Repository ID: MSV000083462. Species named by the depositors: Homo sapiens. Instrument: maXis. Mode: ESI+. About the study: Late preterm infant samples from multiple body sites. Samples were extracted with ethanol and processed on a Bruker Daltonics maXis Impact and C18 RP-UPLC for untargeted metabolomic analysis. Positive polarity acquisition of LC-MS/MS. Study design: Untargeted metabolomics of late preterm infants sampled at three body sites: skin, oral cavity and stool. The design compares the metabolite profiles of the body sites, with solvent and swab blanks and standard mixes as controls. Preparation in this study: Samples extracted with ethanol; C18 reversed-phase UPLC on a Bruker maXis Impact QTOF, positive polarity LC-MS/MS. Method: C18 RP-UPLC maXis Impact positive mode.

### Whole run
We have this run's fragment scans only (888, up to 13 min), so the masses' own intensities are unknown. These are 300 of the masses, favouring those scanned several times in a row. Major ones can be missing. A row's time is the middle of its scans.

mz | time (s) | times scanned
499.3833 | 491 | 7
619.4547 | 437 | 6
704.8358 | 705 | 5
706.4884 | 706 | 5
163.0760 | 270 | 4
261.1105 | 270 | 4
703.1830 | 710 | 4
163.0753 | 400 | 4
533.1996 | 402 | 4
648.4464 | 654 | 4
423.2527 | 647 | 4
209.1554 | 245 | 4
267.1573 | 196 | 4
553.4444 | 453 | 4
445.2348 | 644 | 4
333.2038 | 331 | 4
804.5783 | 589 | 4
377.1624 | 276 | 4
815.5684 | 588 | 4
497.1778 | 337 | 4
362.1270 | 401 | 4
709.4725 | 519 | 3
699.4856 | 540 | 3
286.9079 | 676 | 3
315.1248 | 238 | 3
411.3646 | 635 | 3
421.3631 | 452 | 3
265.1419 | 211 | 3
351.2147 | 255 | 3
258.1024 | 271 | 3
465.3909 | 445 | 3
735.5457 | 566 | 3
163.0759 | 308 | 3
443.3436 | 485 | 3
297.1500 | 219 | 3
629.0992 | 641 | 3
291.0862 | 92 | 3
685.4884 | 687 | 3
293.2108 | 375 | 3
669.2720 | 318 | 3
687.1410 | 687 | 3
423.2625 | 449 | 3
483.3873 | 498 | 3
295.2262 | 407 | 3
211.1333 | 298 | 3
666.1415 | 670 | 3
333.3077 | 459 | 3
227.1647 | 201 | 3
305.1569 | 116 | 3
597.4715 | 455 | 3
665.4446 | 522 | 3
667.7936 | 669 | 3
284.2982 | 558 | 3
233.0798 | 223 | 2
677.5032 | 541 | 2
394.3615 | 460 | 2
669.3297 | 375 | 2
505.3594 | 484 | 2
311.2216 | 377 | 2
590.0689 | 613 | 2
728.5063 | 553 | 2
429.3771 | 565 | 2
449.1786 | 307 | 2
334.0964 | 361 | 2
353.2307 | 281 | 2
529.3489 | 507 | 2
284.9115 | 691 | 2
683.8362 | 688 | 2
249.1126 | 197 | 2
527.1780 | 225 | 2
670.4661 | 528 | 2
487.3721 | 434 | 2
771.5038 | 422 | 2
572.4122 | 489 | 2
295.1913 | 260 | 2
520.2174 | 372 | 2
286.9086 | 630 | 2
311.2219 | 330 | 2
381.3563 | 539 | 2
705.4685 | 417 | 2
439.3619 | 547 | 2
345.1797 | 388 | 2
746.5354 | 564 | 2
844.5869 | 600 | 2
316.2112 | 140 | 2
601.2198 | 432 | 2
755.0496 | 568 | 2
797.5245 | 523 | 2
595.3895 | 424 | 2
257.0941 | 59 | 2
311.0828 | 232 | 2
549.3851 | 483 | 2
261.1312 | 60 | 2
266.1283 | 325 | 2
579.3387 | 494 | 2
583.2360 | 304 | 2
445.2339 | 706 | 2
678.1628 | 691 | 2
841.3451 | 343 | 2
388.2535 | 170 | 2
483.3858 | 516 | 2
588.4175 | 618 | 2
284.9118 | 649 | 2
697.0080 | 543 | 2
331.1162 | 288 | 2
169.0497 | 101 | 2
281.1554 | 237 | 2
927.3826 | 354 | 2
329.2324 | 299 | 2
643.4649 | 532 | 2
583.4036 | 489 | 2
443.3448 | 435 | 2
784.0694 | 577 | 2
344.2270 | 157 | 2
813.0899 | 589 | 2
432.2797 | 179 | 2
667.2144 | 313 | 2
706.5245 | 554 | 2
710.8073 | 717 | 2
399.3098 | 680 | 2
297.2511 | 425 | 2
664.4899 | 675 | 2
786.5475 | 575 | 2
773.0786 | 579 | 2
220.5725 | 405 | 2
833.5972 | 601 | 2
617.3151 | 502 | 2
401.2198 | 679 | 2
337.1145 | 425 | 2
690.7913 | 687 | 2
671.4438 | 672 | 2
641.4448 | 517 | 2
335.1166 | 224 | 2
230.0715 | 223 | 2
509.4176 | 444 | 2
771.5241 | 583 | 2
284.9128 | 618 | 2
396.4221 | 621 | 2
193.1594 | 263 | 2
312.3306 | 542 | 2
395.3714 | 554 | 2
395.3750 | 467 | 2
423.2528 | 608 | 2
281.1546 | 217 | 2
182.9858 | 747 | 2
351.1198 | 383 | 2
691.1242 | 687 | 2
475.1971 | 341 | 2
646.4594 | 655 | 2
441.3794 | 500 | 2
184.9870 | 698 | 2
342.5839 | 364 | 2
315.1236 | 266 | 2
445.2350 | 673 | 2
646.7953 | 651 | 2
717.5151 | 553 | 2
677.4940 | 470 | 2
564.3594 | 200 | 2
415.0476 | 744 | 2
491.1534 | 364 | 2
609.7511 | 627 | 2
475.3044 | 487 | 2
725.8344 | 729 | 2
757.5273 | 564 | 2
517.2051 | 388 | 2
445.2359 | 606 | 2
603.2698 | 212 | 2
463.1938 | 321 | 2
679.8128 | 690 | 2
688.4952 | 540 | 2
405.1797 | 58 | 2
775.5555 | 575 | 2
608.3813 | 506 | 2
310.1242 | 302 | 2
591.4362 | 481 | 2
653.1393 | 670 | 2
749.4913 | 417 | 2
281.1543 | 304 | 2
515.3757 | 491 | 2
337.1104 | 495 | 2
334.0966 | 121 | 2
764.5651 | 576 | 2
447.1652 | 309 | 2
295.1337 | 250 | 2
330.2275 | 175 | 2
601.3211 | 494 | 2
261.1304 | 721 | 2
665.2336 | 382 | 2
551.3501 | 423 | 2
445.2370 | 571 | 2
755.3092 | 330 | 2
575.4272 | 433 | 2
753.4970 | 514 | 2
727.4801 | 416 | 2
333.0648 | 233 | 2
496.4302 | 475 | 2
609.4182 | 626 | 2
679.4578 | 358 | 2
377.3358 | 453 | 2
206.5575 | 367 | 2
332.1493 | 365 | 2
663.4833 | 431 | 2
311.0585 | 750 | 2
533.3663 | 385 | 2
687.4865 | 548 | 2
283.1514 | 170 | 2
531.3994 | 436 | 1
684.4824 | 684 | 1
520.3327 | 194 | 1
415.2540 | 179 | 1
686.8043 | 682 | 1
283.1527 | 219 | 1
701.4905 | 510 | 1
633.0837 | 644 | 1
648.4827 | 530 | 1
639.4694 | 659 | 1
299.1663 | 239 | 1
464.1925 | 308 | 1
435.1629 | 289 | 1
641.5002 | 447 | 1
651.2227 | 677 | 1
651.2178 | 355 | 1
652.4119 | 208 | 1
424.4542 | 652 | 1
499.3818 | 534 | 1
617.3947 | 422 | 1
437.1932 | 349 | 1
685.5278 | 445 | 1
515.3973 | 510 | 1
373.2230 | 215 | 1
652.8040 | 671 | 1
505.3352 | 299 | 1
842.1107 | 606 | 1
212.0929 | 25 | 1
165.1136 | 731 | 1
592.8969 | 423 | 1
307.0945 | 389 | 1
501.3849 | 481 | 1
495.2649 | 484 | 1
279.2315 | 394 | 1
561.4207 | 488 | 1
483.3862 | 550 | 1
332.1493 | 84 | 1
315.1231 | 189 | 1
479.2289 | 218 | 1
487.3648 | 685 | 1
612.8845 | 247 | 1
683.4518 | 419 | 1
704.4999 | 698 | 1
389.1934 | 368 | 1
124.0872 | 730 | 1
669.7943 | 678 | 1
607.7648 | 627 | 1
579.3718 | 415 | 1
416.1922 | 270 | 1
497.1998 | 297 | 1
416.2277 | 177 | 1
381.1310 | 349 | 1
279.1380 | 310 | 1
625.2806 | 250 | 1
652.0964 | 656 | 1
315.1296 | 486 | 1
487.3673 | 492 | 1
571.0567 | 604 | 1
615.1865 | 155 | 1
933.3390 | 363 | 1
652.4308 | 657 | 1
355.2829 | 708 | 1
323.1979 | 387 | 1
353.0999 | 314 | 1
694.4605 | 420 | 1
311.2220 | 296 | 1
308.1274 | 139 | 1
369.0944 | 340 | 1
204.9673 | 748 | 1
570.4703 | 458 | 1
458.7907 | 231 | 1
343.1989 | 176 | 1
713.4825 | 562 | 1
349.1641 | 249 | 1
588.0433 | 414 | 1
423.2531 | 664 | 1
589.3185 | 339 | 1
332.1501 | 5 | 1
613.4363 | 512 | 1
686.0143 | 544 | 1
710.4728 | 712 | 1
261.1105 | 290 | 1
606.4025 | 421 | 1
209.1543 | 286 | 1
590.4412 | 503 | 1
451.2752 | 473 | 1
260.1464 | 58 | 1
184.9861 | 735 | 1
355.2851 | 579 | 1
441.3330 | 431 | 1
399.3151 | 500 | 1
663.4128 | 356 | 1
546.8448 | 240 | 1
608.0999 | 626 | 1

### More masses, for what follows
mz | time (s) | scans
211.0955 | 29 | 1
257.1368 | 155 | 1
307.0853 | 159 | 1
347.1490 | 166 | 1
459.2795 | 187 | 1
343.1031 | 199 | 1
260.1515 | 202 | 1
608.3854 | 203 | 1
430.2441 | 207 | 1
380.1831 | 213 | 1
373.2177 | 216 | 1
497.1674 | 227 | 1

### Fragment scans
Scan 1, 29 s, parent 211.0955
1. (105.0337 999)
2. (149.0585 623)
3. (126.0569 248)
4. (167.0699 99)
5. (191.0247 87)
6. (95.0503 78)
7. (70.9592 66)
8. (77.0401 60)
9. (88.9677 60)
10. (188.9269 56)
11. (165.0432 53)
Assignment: [M+H]+ of C11H14O4; best candidate, uncertain: 2-(2-Hydroxyethoxy)ethyl benzoate, O=C(OCCOCCO)c1ccccc1. This scan alone may not settle the call.
Chance of each structure for C11H14O4 [M+H]+: 2-(2-Hydroxyethoxy)ethyl benzoate, O=C(OCCOCCO)c1ccccc1: 0.65; none of these: 0.35
Fragment ions: 167.0699 = C9H11O3+ (C2H4O lost); 149.0585 = C9H9O2+ (C2H6O2 lost); 105.0337 = C7H5O+; 95.0503 = C6H7O+; 77.0401 = C6H5+

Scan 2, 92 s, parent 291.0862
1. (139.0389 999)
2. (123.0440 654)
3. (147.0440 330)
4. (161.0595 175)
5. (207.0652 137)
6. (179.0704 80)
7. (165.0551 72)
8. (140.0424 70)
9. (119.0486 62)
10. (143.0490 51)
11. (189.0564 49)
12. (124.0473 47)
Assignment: [M+H]+, C15H14O6, Oc1cc(O)c2c(c1)OC(c1ccc(O)c(O)c1)C(O)C2, epicatechin [level 2] The isomer 3`,4,4`,5,7-Pentahydroxyflavan (Oc1cc(O)c2c(c1)OC(c1ccc(O)c(O)c1)CC2O) fits about as well.
Fragment ions: 207.0652 = C11H11O4+ (C4H4O2 lost); 189.0564 = C11H9O3+; 179.0704 = C10H11O3+; 165.0551 = C9H9O3+; 161.0595 = C10H9O2+; 147.0440 = C9H7O2+; 143.0490 = C10H7O+; 139.0389 = C7H7O3+; 123.0440 = C7H7O2+; 119.0486 = C8H7O+

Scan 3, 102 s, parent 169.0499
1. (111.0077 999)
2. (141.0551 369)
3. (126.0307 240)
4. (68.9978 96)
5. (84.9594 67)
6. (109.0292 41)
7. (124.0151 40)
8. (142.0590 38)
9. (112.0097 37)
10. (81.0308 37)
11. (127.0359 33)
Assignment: [M+H]+ of C8H8O4; best candidate, uncertain: 2,6-Dimethoxyquinone, COC1=CC(=O)C=C(OC)C1=O.
Chance of each structure for C8H8O4 [M+H]+: 2,6-Dimethoxyquinone, COC1=CC(=O)C=C(OC)C1=O: 0.60; 2,5-Dimethoxy-1,4-benzoquinone, COC1=CC(=O)C(OC)=CC1=O: 0.14; 4,5-dimethoxycyclohexa-3,5-diene-1,2-dione, COC1=CC(=O)C(=O)C=C1OC: 0.05; 3,5-dimethoxycyclohexa-3,5-diene-1,2-dione, COC1=CC(=O)C(=O)C(OC)=C1: 0.04; none of these: 0.17
Fragment ions: 141.0551 = C7H9O3+ (CO lost); 111.0077 = C5H3O3+ (C3H6O lost); 109.0292 = C6H5O2+ (C2H4O2 lost); 68.9978 = C3HO2+

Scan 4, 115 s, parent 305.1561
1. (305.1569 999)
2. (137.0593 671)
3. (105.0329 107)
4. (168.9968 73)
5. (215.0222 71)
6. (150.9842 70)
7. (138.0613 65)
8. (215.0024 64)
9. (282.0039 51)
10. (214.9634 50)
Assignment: [M+Na]+ of C12H26O7, probably Hexaethylene glycol, OCCOCCOCCOCCOCCOCCO. Another ion of the same compound would help confirm this.

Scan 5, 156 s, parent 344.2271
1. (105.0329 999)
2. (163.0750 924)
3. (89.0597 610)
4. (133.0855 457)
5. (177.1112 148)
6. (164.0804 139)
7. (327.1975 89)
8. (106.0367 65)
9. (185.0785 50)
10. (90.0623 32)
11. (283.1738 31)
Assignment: [M+NH4]+ of C14H30O8, probably heptaethylene glycol, OCCOCCOCCOCCOCCOCCOCCO.
Chance of each structure for C14H30O8 [M+NH4]+: heptaethylene glycol, OCCOCCOCCOCCOCCOCCOCCO: 0.89; none of these: 0.11
Fragment ions: 177.1112 = C8H17O4+ (*CCOCCOCCOCCO); 163.0750 = C10H11O2+; 133.0855 = C6H13O3+ (*CCOCCOCCO); 105.0329 = C7H5O+; 89.0597 = C4H9O2+ (*CCOCCO)

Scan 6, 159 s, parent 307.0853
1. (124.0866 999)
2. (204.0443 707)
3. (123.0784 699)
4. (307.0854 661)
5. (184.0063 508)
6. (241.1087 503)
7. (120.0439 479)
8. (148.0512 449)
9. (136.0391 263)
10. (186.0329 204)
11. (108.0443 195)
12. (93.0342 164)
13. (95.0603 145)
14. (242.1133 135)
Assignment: [M+H]+ of C13H14N4O3S, probably Cc1cc(C)nc(NS(=O)(=O)c2ccc(NC=O)cc2)n1. Class: Benzene and substituted derivatives.
Chance of each structure for C13H14N4O3S [M+H]+: Cc1cc(C)nc(NS(=O)(=O)c2ccc(NC=O)cc2)n1: 0.72; none of these: 0.28
Fragment ions: 307.0854 = C13H15N4O3S+ precursor; 241.1087 = C13H13N4O+ (H2O2S lost); 204.0443 = C6H10N3O3S+; 186.0329 = C6H8N3O2S+ (*S(=O)(=O)Nc1nc(C)cc(C)n1); 184.0063 = C7H6NO3S+ (*S(=O)(=O)c1ccc(NC=O)cc1); 148.0512 = C7H6N3O+; 136.0391 = C7H6NO2+; 124.0866 = C6H10N3+ (*Nc1nc(C)cc(C)n1); 120.0439 = C7H6NO+ (*c1ccc(NC=O)cc1); 108.0443 = C6H6NO+; 95.0603 = C5H7N2+; 93.0342 = C6H5O+

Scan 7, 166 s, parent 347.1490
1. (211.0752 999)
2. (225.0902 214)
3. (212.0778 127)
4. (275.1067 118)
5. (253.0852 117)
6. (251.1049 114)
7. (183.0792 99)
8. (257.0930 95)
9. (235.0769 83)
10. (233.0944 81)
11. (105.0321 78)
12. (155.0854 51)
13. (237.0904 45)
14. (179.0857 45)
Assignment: Tentatively Oc1ccc2cc1-c1cc(ccc1O)CC(O)C(O)CC(O)C(O)C2 or a related isomer (C19H22O6, [M+H]+).
Chance of each structure for C19H22O6 [M+H]+: Oc1ccc2cc1-c1cc(ccc1O)CC(O)C(O)CC(O)C(O)C2: 0.35; Oc1ccc2cc1-c1cc(ccc1O)CC(O)C(O)C(O)CC(O)C2: 0.11; none of these: 0.54
Fragment ions: 275.1067 = C19H15O2+; 253.0852 = C16H13O3+; 251.1049 = C17H15O2+; 237.0904 = C16H13O2+; 235.0769 = C16H11O2+; 233.0944 = C17H13O+; 225.0902 = C15H13O2+; 211.0752 = C14H11O2+; 183.0792 = C13H11O+; 179.0857 = C14H11+; 155.0854 = C12H11+; 105.0321 = C7H5O+

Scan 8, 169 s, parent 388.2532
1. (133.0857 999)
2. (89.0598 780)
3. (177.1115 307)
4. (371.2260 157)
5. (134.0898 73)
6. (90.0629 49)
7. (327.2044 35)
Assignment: [M+NH4]+ of C16H34O9, probably Octaethylene glycol, OCCOCCOCCOCCOCCOCCOCCOCCO. Class: Organooxygen compounds.
Chance of each structure for C16H34O9 [M+NH4]+: Octaethylene glycol, OCCOCCOCCOCCOCCOCCOCCOCCO: 0.89; none of these: 0.11
Fragment ions: 371.2260 = C16H35O9+ (NH3 lost); 177.1115 = C8H17O4+ (*CCOCCOCCOCCO); 133.0857 = C6H13O3+ (*CCOCCOCCO); 89.0598 = C4H9O2+ (*CCOCCO)

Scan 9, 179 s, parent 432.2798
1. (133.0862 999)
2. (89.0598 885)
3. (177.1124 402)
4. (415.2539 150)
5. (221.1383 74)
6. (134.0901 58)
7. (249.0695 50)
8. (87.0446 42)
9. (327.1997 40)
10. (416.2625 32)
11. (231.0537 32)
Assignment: [M+NH4]+ of C18H38O10, probably Nonaethylene glycol, OCCOCCOCCOCCOCCOCCOCCOCCOCCO.
Chance of each structure for C18H38O10 [M+NH4]+: Nonaethylene glycol, OCCOCCOCCOCCOCCOCCOCCOCCOCCO: 0.87; none of these: 0.13
Fragment ions: 415.2539 = C18H39O10+ (NH3 lost); 221.1383 = C10H21O5+ (*CCOCCOCCOCCOCCO); 177.1124 = C8H17O4+ (*CCOCCOCCOCCO); 133.0862 = C6H13O3+ (*CCOCCOCCO); 89.0598 = C4H9O2+ (*CCOCCO); 87.0446 = C4H7O2+

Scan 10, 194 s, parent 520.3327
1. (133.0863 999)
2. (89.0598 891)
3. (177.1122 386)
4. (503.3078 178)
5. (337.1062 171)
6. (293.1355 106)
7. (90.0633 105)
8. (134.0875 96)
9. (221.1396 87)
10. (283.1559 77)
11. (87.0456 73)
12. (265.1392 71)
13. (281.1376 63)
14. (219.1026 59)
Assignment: [M+NH4]+ of C22H46O12: undecaethylene glycol, OCCOCCOCCOCCOCCOCCOCCOCCOCCOCCOCCO.
Chance of each structure for C22H46O12 [M+NH4]+: undecaethylene glycol, OCCOCCOCCOCCOCCOCCOCCOCCOCCOCCOCCO: 0.93; none of these: 0.07
Fragment ions: 503.3078 = C22H47O12+ (NH3 lost); 283.1559 = C15H23O5+; 281.1376 = C15H21O5+; 221.1396 = C10H21O5+ (*CCOCCOCCOCCOCCO); 219.1026 = C13H15O3+; 177.1122 = C8H17O4+ (*CCOCCOCCOCCO); 133.0863 = C6H13O3+ (*CCOCCOCCO); 89.0598 = C4H9O2+ (*CCOCCO); 87.0456 = C4H7O2+

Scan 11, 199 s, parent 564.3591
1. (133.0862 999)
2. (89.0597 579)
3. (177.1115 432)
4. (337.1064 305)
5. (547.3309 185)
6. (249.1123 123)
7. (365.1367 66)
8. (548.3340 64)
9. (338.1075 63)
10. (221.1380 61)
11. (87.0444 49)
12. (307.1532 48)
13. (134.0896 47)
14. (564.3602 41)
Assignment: C24H50O13, [M+NH4]+: dodecaethylene glycol or an isomer (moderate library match). OCCOCCOCCOCCOCCOCCOCCOCCOCCOCCOCCOCCO.
Fragment ions: 564.3602 = C24H54NO13+ precursor; 547.3309 = C24H51O13+ (NH3 lost); 221.1380 = C10H21O5+; 177.1115 = C8H17O4+; 133.0862 = C6H13O3+; 89.0597 = C4H9O2+; 87.0444 = C4H7O2+

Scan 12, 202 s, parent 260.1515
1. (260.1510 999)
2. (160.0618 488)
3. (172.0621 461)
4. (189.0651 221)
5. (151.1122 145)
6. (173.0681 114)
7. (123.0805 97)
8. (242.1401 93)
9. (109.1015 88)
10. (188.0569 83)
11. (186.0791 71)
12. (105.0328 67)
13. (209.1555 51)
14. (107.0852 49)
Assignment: Level 3: C13H17N5O | [M+H]+ | 1,N6-Hydroxy-epoxyoctenal-adenine or isomer | CCCCCC(O)c1cnc2c3nc[nH]c3ncn12.
Fragment ions: 260.1510 = C13H18N5O+ precursor; 188.0569 = C8H6N5O+ (C5H12 lost); 172.0621 = C8H6N5+ (C5H12O lost); 160.0618 = C7H6N5+

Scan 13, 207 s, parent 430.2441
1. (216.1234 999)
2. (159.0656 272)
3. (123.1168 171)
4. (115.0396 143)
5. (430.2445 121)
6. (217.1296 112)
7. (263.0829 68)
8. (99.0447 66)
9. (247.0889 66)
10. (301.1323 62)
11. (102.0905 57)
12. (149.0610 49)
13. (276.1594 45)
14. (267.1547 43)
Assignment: [M+H]+ of C21H35NO8, probably COC(=O)CCC(=O)OCCN1C(C)(C)CC(OC(=O)CCC(=O)OC)CC1(C)C.
Chance of each structure for C21H35NO8 [M+H]+: COC(=O)CCC(=O)OCCN1C(C)(C)CC(OC(=O)CCC(=O)OC)CC1(C)C: 0.76; none of these: 0.24
Fragment ions: 430.2445 = C21H36NO8+ precursor; 301.1323 = C14H21O7+; 216.1234 = C10H18NO4+; 159.0656 = C7H11O4+ (*CCOC(=O)CCC(=O)OC); 149.0610 = C9H9O2+; 123.1168 = C9H15+; 115.0396 = C5H7O3+ (*C(=O)CCC(=O)OC); 102.0905 = C5H12NO+; 99.0447 = C5H7O2+

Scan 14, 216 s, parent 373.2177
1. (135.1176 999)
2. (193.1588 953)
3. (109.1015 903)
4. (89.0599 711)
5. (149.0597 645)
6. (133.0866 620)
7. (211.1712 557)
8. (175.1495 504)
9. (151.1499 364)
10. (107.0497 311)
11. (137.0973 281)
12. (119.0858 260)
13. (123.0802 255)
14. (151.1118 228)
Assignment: Tentatively CC1=C(CCC(C)OC2OC(CO)C(O)C(O)C2O)C(C)(C)CC(=O)C1 or a related isomer (C19H32O7, [M+H]+). This scan alone may not settle the call.
Chance of each structure for C19H32O7 [M+H]+: CC1=C(CCC(C)OC2OC(CO)C(O)C(O)C2O)C(C)(C)CC(=O)C1: 0.45; none of these: 0.55
Fragment ions: 211.1712 = C13H23O2+; 193.1588 = C13H21O+; 175.1495 = C13H19+; 151.1499 = C11H19+; 151.1118 = C10H15O+; 149.0597 = C9H9O2+; 137.0973 = C9H13O+; 135.1176 = C10H15+; 133.0866 = C6H13O3+; 123.0802 = C8H11O+; 119.0858 = C9H11+; 109.1015 = C8H13+; 107.0497 = C7H7O+; 89.0599 = C4H9O2+

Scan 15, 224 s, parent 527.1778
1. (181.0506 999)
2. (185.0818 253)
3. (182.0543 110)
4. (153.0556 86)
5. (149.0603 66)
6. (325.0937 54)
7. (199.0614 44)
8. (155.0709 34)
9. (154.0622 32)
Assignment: Tentatively COc1cc(C(=O)OCC2OC(Oc3cc(OC)c(OC)c(OC)c3)C(O)C(O)C2O)cc(OC)c1O or a related isomer (C24H30O13, [M+H]+).
Chance of each structure for C24H30O13 [M+H]+: COc1cc(C(=O)OCC2OC(Oc3cc(OC)c(OC)c(OC)c3)C(O)C(O)C2O)cc(OC)c1O: 0.12; COc1cc(OC)c(OC2OC(COC(=O)c3cc(OC)c(O)c(OC)c3)C(O)C(O)C2O)c(OC)c1 (in silico): 0.04; none of these: 0.84
Fragment ions: 325.0937 = C15H17O8+; 199.0614 = C9H11O5+; 185.0818 = C9H13O4+; 181.0506 = C9H9O4+; 153.0556 = C8H9O3+; 149.0603 = C9H9O2+

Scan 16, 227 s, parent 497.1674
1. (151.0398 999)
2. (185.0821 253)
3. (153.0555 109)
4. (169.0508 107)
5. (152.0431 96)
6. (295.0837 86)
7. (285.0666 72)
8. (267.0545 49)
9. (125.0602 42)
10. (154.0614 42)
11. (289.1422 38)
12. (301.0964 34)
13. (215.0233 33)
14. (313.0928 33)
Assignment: Tentatively COc1cc(C(=O)OCC2OC(Oc3cc(OC)c(OC)c(OC)c3)C(O)C(O)C2O)ccc1O or a related isomer (C23H28O12, [M+H]+).
Fragment ions: 295.0837 = C14H15O7+; 185.0821 = C9H13O4+; 169.0508 = C8H9O4+; 153.0555 = C8H9O3+; 151.0398 = C8H7O3+; 125.0602 = C7H9O2+

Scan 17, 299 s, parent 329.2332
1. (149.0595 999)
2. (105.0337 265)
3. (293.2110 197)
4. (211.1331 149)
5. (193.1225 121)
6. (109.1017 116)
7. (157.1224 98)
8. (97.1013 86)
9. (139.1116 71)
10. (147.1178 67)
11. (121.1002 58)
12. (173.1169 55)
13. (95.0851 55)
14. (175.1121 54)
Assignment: Tentatively the lipid FA 18:2;O3 (C18H32O5, [M+H]+).
Fragment ions: 293.2110 = C18H29O3+ (2 H2O lost); 211.1331 = C12H19O3+; 175.1121 = C12H15O+; 173.1169 = C9H17O3+; 157.1224 = C9H17O2+; 149.0595 = C9H9O2+; 147.1178 = C11H15+; 139.1116 = C9H15O+; 121.1002 = C9H13+; 109.1017 = C8H13+; 105.0337 = C7H5O+; 97.1013 = C7H13+; 95.0851 = C7H11+

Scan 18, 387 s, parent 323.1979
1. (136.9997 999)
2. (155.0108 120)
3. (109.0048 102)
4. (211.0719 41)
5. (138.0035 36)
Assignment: [M+H]+ of C15H31O5P, probably butyl 3-dibutoxyphosphorylpropanoate, CCCCOC(=O)CCP(=O)(OCCCC)OCCCC.
Chance of each structure for C15H31O5P [M+H]+: butyl 3-dibutoxyphosphorylpropanoate, CCCCOC(=O)CCP(=O)(OCCCC)OCCCC: 0.72; none of these: 0.28
Fragment ions: 211.0719 = C7H16O5P+; 155.0108 = C3H8O5P+; 136.9997 = C3H6O4P+; 109.0048 = C2H6O3P+

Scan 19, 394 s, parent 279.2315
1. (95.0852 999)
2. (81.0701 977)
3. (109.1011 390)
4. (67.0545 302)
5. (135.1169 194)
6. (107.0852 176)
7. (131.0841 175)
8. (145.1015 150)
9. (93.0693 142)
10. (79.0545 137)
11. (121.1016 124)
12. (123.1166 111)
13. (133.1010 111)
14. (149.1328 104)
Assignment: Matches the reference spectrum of FA 18:3: C18H30O2, ion [M+H]+. The chain is known only by its carbons and double bonds.
Fragment ions: 149.1328 = C11H17+; 145.1015 = C11H13+; 135.1169 = C10H15+; 133.1010 = C10H13+; 131.0841 = C10H11+; 123.1166 = C9H15+; 121.1016 = C9H13+; 109.1011 = C8H13+; 107.0852 = C8H11+; 95.0852 = C7H11+; 93.0693 = C7H9+; 81.0701 = C6H9+; 79.0545 = C6H7+; 67.0545 = C5H7+

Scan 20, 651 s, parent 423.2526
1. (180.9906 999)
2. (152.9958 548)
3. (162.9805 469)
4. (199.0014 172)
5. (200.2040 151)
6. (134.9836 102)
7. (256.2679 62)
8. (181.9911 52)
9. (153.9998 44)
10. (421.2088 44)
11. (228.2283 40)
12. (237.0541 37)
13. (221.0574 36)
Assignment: [M+H]+ of C20H39O7P; best candidate, uncertain: dibutyl 2-dibutoxyphosphorylbutanedioate, CCCCOC(=O)CC(C(=O)OCCCC)P(=O)(OCCCC)OCCCC.
Chance of each structure for C20H39O7P [M+H]+: dibutyl 2-dibutoxyphosphorylbutanedioate, CCCCOC(=O)CC(C(=O)OCCCC)P(=O)(OCCCC)OCCCC: 0.63; none of these: 0.37
Fragment ions: 180.9906 = C4H6O6P+; 162.9805 = C4H4O5P+; 152.9958 = C3H6O5P+; 134.9836 = C3H4O4P+

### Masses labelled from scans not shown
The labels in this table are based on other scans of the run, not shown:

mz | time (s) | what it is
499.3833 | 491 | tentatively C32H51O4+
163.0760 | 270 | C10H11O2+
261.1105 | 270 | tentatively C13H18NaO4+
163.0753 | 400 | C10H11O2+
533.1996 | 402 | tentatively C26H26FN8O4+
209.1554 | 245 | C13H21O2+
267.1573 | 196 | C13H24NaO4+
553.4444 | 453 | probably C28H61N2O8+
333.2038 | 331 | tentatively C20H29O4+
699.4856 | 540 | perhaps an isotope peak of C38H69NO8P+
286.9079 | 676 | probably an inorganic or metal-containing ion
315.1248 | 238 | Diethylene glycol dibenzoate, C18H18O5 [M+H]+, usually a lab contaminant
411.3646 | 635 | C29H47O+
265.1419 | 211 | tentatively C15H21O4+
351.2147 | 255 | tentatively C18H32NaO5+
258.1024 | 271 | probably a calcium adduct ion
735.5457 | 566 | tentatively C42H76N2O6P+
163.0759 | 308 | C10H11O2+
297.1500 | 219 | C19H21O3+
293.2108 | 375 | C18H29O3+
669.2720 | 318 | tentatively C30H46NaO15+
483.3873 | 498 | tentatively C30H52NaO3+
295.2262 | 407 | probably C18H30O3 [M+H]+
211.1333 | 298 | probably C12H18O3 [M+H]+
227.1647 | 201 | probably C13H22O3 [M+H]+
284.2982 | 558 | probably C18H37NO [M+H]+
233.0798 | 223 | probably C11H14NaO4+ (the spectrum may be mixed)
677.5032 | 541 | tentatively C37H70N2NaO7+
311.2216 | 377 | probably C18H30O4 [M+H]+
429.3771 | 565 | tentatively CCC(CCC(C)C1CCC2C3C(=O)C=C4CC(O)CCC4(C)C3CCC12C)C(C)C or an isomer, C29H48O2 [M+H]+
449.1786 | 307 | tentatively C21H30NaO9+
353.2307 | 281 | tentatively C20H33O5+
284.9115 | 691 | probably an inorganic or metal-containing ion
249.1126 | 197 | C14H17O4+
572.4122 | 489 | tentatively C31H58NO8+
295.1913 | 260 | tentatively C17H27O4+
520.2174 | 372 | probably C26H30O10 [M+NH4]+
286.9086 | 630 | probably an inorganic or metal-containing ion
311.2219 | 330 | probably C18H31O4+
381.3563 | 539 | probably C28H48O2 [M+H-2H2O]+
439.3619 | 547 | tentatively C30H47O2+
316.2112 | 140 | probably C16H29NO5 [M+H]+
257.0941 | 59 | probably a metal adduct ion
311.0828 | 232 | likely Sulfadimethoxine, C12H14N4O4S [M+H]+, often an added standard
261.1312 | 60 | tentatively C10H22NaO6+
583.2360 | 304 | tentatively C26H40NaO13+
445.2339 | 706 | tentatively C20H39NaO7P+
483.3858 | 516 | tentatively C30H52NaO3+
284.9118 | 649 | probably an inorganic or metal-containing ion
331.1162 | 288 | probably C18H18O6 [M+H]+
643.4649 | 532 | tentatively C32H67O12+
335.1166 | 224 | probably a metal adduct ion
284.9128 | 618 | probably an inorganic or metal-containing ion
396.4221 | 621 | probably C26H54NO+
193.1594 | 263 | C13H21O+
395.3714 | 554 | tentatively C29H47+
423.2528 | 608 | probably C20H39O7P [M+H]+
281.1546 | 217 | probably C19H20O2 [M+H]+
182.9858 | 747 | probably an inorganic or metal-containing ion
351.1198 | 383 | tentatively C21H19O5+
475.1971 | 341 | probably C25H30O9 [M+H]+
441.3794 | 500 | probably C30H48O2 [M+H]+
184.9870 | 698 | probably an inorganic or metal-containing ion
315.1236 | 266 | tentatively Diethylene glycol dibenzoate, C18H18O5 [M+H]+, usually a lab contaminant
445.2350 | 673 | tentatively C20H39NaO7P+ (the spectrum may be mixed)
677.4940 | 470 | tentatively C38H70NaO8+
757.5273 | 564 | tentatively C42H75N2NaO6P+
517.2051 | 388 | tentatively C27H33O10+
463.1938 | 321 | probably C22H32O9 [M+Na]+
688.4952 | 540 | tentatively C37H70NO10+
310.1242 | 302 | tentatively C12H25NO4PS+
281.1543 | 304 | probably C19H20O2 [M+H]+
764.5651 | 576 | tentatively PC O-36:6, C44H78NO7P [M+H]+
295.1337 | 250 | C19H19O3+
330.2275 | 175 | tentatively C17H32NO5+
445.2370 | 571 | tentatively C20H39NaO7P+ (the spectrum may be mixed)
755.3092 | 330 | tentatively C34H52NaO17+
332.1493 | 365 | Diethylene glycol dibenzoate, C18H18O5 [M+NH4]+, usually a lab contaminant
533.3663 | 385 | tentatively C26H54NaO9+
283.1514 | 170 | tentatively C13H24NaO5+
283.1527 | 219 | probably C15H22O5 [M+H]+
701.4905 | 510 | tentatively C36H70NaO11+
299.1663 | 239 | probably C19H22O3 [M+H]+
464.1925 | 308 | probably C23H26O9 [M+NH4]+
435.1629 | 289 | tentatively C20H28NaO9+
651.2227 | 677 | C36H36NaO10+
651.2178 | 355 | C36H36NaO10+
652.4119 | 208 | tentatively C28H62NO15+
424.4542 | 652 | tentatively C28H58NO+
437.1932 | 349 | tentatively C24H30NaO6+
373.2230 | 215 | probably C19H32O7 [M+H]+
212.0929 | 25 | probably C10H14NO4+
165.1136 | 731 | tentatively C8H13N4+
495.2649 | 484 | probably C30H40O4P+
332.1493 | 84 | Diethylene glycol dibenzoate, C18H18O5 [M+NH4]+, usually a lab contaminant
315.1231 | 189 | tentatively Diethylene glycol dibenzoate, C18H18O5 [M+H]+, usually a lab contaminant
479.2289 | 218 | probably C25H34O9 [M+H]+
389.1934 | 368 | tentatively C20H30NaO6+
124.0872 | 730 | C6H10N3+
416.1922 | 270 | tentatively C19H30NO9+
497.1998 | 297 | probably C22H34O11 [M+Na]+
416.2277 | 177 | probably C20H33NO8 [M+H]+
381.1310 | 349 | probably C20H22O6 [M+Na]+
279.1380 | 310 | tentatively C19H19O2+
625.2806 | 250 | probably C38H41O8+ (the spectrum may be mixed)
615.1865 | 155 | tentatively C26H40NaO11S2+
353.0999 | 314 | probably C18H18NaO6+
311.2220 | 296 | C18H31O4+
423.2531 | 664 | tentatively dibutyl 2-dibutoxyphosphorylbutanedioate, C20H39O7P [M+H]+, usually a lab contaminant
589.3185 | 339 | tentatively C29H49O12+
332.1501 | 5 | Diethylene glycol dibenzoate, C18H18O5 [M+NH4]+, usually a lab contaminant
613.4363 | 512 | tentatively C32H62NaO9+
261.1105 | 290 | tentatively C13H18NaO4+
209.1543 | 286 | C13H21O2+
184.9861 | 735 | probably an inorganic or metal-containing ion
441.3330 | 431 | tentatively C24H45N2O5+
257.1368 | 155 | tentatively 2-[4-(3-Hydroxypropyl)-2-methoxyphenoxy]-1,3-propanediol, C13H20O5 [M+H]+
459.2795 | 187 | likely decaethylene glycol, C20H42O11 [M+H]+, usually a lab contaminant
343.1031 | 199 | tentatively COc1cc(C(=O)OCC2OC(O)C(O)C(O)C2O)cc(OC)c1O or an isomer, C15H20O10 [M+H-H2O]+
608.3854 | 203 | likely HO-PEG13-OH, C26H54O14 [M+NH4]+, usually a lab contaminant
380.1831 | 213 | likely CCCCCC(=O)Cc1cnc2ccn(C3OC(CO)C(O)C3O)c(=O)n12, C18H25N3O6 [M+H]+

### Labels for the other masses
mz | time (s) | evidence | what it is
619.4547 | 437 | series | likely an ethoxylated polymer, one of a series 44.026 Da apart in neutral mass
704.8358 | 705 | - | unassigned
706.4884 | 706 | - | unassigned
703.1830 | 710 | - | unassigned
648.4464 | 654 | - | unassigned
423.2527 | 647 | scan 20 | tentatively dibutyl 2-dibutoxyphosphorylbutanedioate, C20H39O7P [M+H]+, usually a lab contaminant
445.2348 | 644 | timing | probably [M+Na]+ of the molecule that gives 423.2527 (tentatively dibutyl 2-dibutoxyphosphorylbutanedioate), usually a lab contaminant
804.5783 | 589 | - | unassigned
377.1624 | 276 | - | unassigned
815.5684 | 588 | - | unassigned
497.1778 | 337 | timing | probably [M+Na]+ of the molecule that gives 475.1971 (C25H30O9)
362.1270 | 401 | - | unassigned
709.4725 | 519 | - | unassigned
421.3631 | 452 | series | likely an ethoxylated polymer, one of a series 44.026 Da apart in neutral mass
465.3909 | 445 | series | likely an ethoxylated polymer, one of a series 44.026 Da apart in neutral mass
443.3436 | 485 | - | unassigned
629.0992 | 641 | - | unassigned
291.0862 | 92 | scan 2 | putatively epicatechin or an isomer, C15H14O6 [M+H]+
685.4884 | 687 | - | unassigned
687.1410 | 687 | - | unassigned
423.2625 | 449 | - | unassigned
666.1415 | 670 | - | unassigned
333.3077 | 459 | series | likely an ethoxylated polymer, one of a series 44.026 Da apart in neutral mass
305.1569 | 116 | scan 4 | likely Hexaethylene glycol, C12H26O7 [M+Na]+, usually a lab contaminant
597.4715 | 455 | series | likely an ethoxylated polymer, one of a series 44.026 Da apart in neutral mass
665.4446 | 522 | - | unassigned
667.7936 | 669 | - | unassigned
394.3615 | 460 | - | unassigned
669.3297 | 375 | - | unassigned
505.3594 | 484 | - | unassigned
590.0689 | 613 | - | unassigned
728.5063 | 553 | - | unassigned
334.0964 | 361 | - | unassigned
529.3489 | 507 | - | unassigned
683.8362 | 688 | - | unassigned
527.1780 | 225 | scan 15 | tentatively COc1cc(C(=O)OCC2OC(Oc3cc(OC)c(OC)c(OC)c3)C(O)C(O)C2O)cc(OC)c1O or an isomer, C24H30O13 [M+H]+
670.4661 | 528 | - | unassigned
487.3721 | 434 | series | likely an ethoxylated polymer, one of a series 44.026 Da apart in neutral mass
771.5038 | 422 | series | likely an ethoxylated polymer, one of a series 44.026 Da apart in neutral mass
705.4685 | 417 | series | likely an ethoxylated polymer, one of a series 44.026 Da apart in neutral mass
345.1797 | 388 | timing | probably [M+Na]+ of the molecule that gives 323.1979 (likely butyl 3-dibutoxyphosphorylpropanoate), usually a lab contaminant
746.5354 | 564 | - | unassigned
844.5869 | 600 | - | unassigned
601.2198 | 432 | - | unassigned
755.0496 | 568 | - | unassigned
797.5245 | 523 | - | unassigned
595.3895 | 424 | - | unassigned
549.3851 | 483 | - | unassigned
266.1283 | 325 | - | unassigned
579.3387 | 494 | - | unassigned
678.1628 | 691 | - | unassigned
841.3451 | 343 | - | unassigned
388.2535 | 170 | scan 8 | likely Octaethylene glycol, C16H34O9 [M+NH4]+, usually a lab contaminant
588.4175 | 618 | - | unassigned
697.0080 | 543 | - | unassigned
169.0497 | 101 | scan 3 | tentatively 2,6-Dimethoxyquinone, C8H8O4 [M+H]+
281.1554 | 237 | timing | probably [M+H-H2O]+ of the molecule that gives 299.1663 (C19H22O3)
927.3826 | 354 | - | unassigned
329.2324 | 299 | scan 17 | tentatively FA 18:2;O3, C18H32O5 [M+H]+
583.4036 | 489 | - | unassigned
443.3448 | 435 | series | likely an ethoxylated polymer, one of a series 44.026 Da apart in neutral mass
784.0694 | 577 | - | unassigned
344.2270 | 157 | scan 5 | likely heptaethylene glycol, C14H30O8 [M+NH4]+, usually a lab contaminant
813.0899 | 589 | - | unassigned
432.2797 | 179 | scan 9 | likely Nonaethylene glycol, C18H38O10 [M+NH4]+, usually a lab contaminant
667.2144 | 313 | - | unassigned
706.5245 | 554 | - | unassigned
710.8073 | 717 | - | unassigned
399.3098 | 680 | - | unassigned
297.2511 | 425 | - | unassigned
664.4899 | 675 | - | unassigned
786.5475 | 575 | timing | probably [M+Na]+ of the molecule that gives 764.5651 (tentatively PC O-36:6)
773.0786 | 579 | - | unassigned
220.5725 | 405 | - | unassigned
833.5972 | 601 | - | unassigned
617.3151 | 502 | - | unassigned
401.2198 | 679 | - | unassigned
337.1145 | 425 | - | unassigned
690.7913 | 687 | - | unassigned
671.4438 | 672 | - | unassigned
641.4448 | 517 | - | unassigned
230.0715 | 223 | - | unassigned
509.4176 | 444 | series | likely an ethoxylated polymer, one of a series 44.026 Da apart in neutral mass
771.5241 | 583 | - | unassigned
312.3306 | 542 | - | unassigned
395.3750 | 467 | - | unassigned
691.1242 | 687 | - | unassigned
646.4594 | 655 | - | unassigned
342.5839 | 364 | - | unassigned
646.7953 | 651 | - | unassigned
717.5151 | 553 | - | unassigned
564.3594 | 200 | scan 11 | tentatively dodecaethylene glycol or an isomer, C24H50O13 [M+NH4]+, usually a lab contaminant
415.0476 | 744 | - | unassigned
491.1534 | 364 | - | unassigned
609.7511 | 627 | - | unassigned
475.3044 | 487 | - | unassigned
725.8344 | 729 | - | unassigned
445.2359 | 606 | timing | probably [M+Na]+ of the molecule that gives 423.2528 (C20H39O7P)
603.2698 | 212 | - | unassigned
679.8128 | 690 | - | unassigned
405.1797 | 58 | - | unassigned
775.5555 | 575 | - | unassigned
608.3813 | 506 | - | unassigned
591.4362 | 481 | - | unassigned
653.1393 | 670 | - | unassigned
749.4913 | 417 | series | likely an ethoxylated polymer, one of a series 44.026 Da apart in neutral mass
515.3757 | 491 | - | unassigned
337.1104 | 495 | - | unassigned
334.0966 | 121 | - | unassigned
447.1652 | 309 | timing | probably [M+H]+ of the molecule that gives 464.1925 (C23H26O9)
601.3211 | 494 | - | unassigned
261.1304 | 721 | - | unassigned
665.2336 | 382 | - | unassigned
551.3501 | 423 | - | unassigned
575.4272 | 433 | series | likely an ethoxylated polymer, one of a series 44.026 Da apart in neutral mass
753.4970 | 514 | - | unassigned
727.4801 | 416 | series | likely an ethoxylated polymer, one of a series 44.026 Da apart in neutral mass
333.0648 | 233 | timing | probably [M+Na]+ of the molecule that gives 311.0828 (likely Sulfadimethoxine), often an added standard
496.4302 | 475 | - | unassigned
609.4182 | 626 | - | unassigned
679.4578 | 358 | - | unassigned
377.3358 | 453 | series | likely an ethoxylated polymer, one of a series 44.026 Da apart in neutral mass
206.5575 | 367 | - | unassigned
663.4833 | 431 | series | likely an ethoxylated polymer, one of a series 44.026 Da apart in neutral mass
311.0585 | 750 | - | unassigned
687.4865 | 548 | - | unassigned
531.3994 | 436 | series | likely an ethoxylated polymer, one of a series 44.026 Da apart in neutral mass
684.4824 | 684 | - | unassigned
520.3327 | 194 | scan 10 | undecaethylene glycol, C22H46O12 [M+NH4]+, usually a lab contaminant
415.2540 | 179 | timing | probably [M+H]+ of the molecule that gives 432.2797 (likely Nonaethylene glycol), usually a lab contaminant
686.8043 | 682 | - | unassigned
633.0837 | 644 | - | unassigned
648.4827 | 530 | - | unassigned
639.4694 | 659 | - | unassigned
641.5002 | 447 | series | likely an ethoxylated polymer, one of a series 44.026 Da apart in neutral mass
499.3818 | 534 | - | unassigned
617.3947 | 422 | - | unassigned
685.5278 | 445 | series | likely an ethoxylated polymer, one of a series 44.026 Da apart in neutral mass
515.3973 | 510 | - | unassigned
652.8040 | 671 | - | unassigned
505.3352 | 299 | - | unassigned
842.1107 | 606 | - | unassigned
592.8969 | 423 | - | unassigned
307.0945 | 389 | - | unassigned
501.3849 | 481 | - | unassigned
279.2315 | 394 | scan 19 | putatively FA 18:3, C18H30O2 [M+H]+
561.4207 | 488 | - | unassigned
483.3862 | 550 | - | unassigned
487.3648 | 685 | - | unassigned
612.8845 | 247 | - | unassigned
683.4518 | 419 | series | likely an ethoxylated polymer, one of a series 44.026 Da apart in neutral mass
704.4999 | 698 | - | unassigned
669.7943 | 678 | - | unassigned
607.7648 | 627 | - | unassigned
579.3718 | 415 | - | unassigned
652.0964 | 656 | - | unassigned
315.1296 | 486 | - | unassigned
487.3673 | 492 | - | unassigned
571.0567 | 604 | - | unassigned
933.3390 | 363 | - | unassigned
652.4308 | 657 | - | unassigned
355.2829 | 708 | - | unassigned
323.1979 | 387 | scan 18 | likely butyl 3-dibutoxyphosphorylpropanoate, C15H31O5P [M+H]+, usually a lab contaminant
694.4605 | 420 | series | likely an ethoxylated polymer, one of a series 44.026 Da apart in neutral mass
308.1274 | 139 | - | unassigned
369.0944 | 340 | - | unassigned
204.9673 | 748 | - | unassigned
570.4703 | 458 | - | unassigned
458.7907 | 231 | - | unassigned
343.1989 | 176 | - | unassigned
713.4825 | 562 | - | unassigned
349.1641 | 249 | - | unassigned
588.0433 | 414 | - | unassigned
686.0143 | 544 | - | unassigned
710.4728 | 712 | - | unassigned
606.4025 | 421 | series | likely an ethoxylated polymer, one of a series 44.026 Da apart in neutral mass
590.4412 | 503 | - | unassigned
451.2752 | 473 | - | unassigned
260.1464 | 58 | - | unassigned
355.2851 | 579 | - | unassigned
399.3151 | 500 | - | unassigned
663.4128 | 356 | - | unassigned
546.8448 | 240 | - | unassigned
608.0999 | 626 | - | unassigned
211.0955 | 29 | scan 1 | tentatively 2-(2-Hydroxyethoxy)ethyl benzoate, C11H14O4 [M+H]+, usually a lab contaminant
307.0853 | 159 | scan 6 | likely Cc1cc(C)nc(NS(=O)(=O)c2ccc(NC=O)cc2)n1, C13H14N4O3S [M+H]+
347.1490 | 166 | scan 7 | tentatively Oc1ccc2cc1-c1cc(ccc1O)CC(O)C(O)CC(O)C(O)C2 or an isomer, C19H22O6 [M+H]+
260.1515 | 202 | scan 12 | tentatively 1,N6-Hydroxy-epoxyoctenal-adenine or an isomer, C13H17N5O [M+H]+
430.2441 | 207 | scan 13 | likely COC(=O)CCC(=O)OCCN1C(C)(C)CC(OC(=O)CCC(=O)OC)CC1(C)C, C21H35NO8 [M+H]+, usually a lab contaminant
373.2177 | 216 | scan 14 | tentatively CC1=C(CCC(C)OC2OC(CO)C(O)C(O)C2O)C(C)(C)CC(=O)C1 or an isomer, C19H32O7 [M+H]+
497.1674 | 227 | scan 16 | tentatively COc1cc(C(=O)OCC2OC(Oc3cc(OC)c(OC)c(OC)c3)C(O)C(O)C2O)ccc1O or an isomer, C23H28O12 [M+H]+

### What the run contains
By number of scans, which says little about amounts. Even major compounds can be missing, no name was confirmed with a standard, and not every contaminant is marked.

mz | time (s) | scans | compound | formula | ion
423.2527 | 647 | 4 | tentatively dibutyl 2-dibutoxyphosphorylbutanedioate, usually a lab contaminant | C20H39O7P | [M+H]+
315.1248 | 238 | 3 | Diethylene glycol dibenzoate, usually a lab contaminant | C18H18O5 | [M+H]+
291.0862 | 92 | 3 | putatively epicatechin or an isomer | C15H14O6 | [M+H]+
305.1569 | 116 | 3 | likely Hexaethylene glycol, usually a lab contaminant | C12H26O7 | [M+Na]+
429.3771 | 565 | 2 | tentatively CCC(CCC(C)C1CCC2C3C(=O)C=C4CC(O)CCC4(C)C3CCC12C)C(C)C or an isomer | C29H48O2 | [M+H]+
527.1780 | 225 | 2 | tentatively COc1cc(C(=O)OCC2OC(Oc3cc(OC)c(OC)c(OC)c3)C(O)C(O)C2O)cc(OC)c1O or an isomer | C24H30O13 | [M+H]+
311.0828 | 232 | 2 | likely Sulfadimethoxine, often an added standard | C12H14N4O4S | [M+H]+
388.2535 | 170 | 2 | likely Octaethylene glycol, usually a lab contaminant | C16H34O9 | [M+NH4]+
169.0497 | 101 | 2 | tentatively 2,6-Dimethoxyquinone | C8H8O4 | [M+H]+
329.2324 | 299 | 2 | tentatively FA 18:2;O3 | C18H32O5 | [M+H]+
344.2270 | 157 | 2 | likely heptaethylene glycol, usually a lab contaminant | C14H30O8 | [M+NH4]+
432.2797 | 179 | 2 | likely Nonaethylene glycol, usually a lab contaminant | C18H38O10 | [M+NH4]+
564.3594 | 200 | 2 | tentatively dodecaethylene glycol or an isomer, usually a lab contaminant | C24H50O13 | [M+NH4]+
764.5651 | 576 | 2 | tentatively PC O-36:6 | C44H78NO7P | [M+H]+
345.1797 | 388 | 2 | likely butyl 3-dibutoxyphosphorylpropanoate, usually a lab contaminant | C15H31O5P | probably [M+Na]+
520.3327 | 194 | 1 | undecaethylene glycol, usually a lab contaminant | C22H46O12 | [M+NH4]+
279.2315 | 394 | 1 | putatively FA 18:3 | C18H30O2 | [M+H]+
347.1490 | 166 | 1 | tentatively Oc1ccc2cc1-c1cc(ccc1O)CC(O)C(O)CC(O)C(O)C2 or an isomer | C19H22O6 | [M+H]+
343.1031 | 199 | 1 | tentatively COc1cc(C(=O)OCC2OC(O)C(O)C(O)C2O)cc(OC)c1O or an isomer | C15H20O10 | [M+H-H2O]+
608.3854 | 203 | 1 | likely HO-PEG13-OH, usually a lab contaminant | C26H54O14 | [M+NH4]+
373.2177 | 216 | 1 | tentatively CC1=C(CCC(C)OC2OC(CO)C(O)C(O)C2O)C(C)(C)CC(=O)C1 or an isomer | C19H32O7 | [M+H]+
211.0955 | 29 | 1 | tentatively 2-(2-Hydroxyethoxy)ethyl benzoate, usually a lab contaminant | C11H14O4 | [M+H]+
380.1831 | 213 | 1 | likely CCCCCC(=O)Cc1cnc2ccn(C3OC(CO)C(O)C3O)c(=O)n12 | C18H25N3O6 | [M+H]+
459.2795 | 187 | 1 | likely decaethylene glycol, usually a lab contaminant | C20H42O11 | [M+H]+
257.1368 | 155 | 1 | tentatively 2-[4-(3-Hydroxypropyl)-2-methoxyphenoxy]-1,3-propanediol | C13H20O5 | [M+H]+
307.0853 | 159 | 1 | likely Cc1cc(C)nc(NS(=O)(=O)c2ccc(NC=O)cc2)n1 | C13H14N4O3S | [M+H]+
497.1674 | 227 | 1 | tentatively COc1cc(C(=O)OCC2OC(Oc3cc(OC)c(OC)c(OC)c3)C(O)C(O)C2O)ccc1O or an isomer | C23H28O12 | [M+H]+
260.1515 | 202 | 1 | tentatively 1,N6-Hydroxy-epoxyoctenal-adenine or an isomer | C13H17N5O | [M+H]+
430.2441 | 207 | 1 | likely COC(=O)CCC(=O)OCCN1C(C)(C)CC(OC(=O)CCC(=O)OC)CC1(C)C, usually a lab contaminant | C21H35NO8 | [M+H]+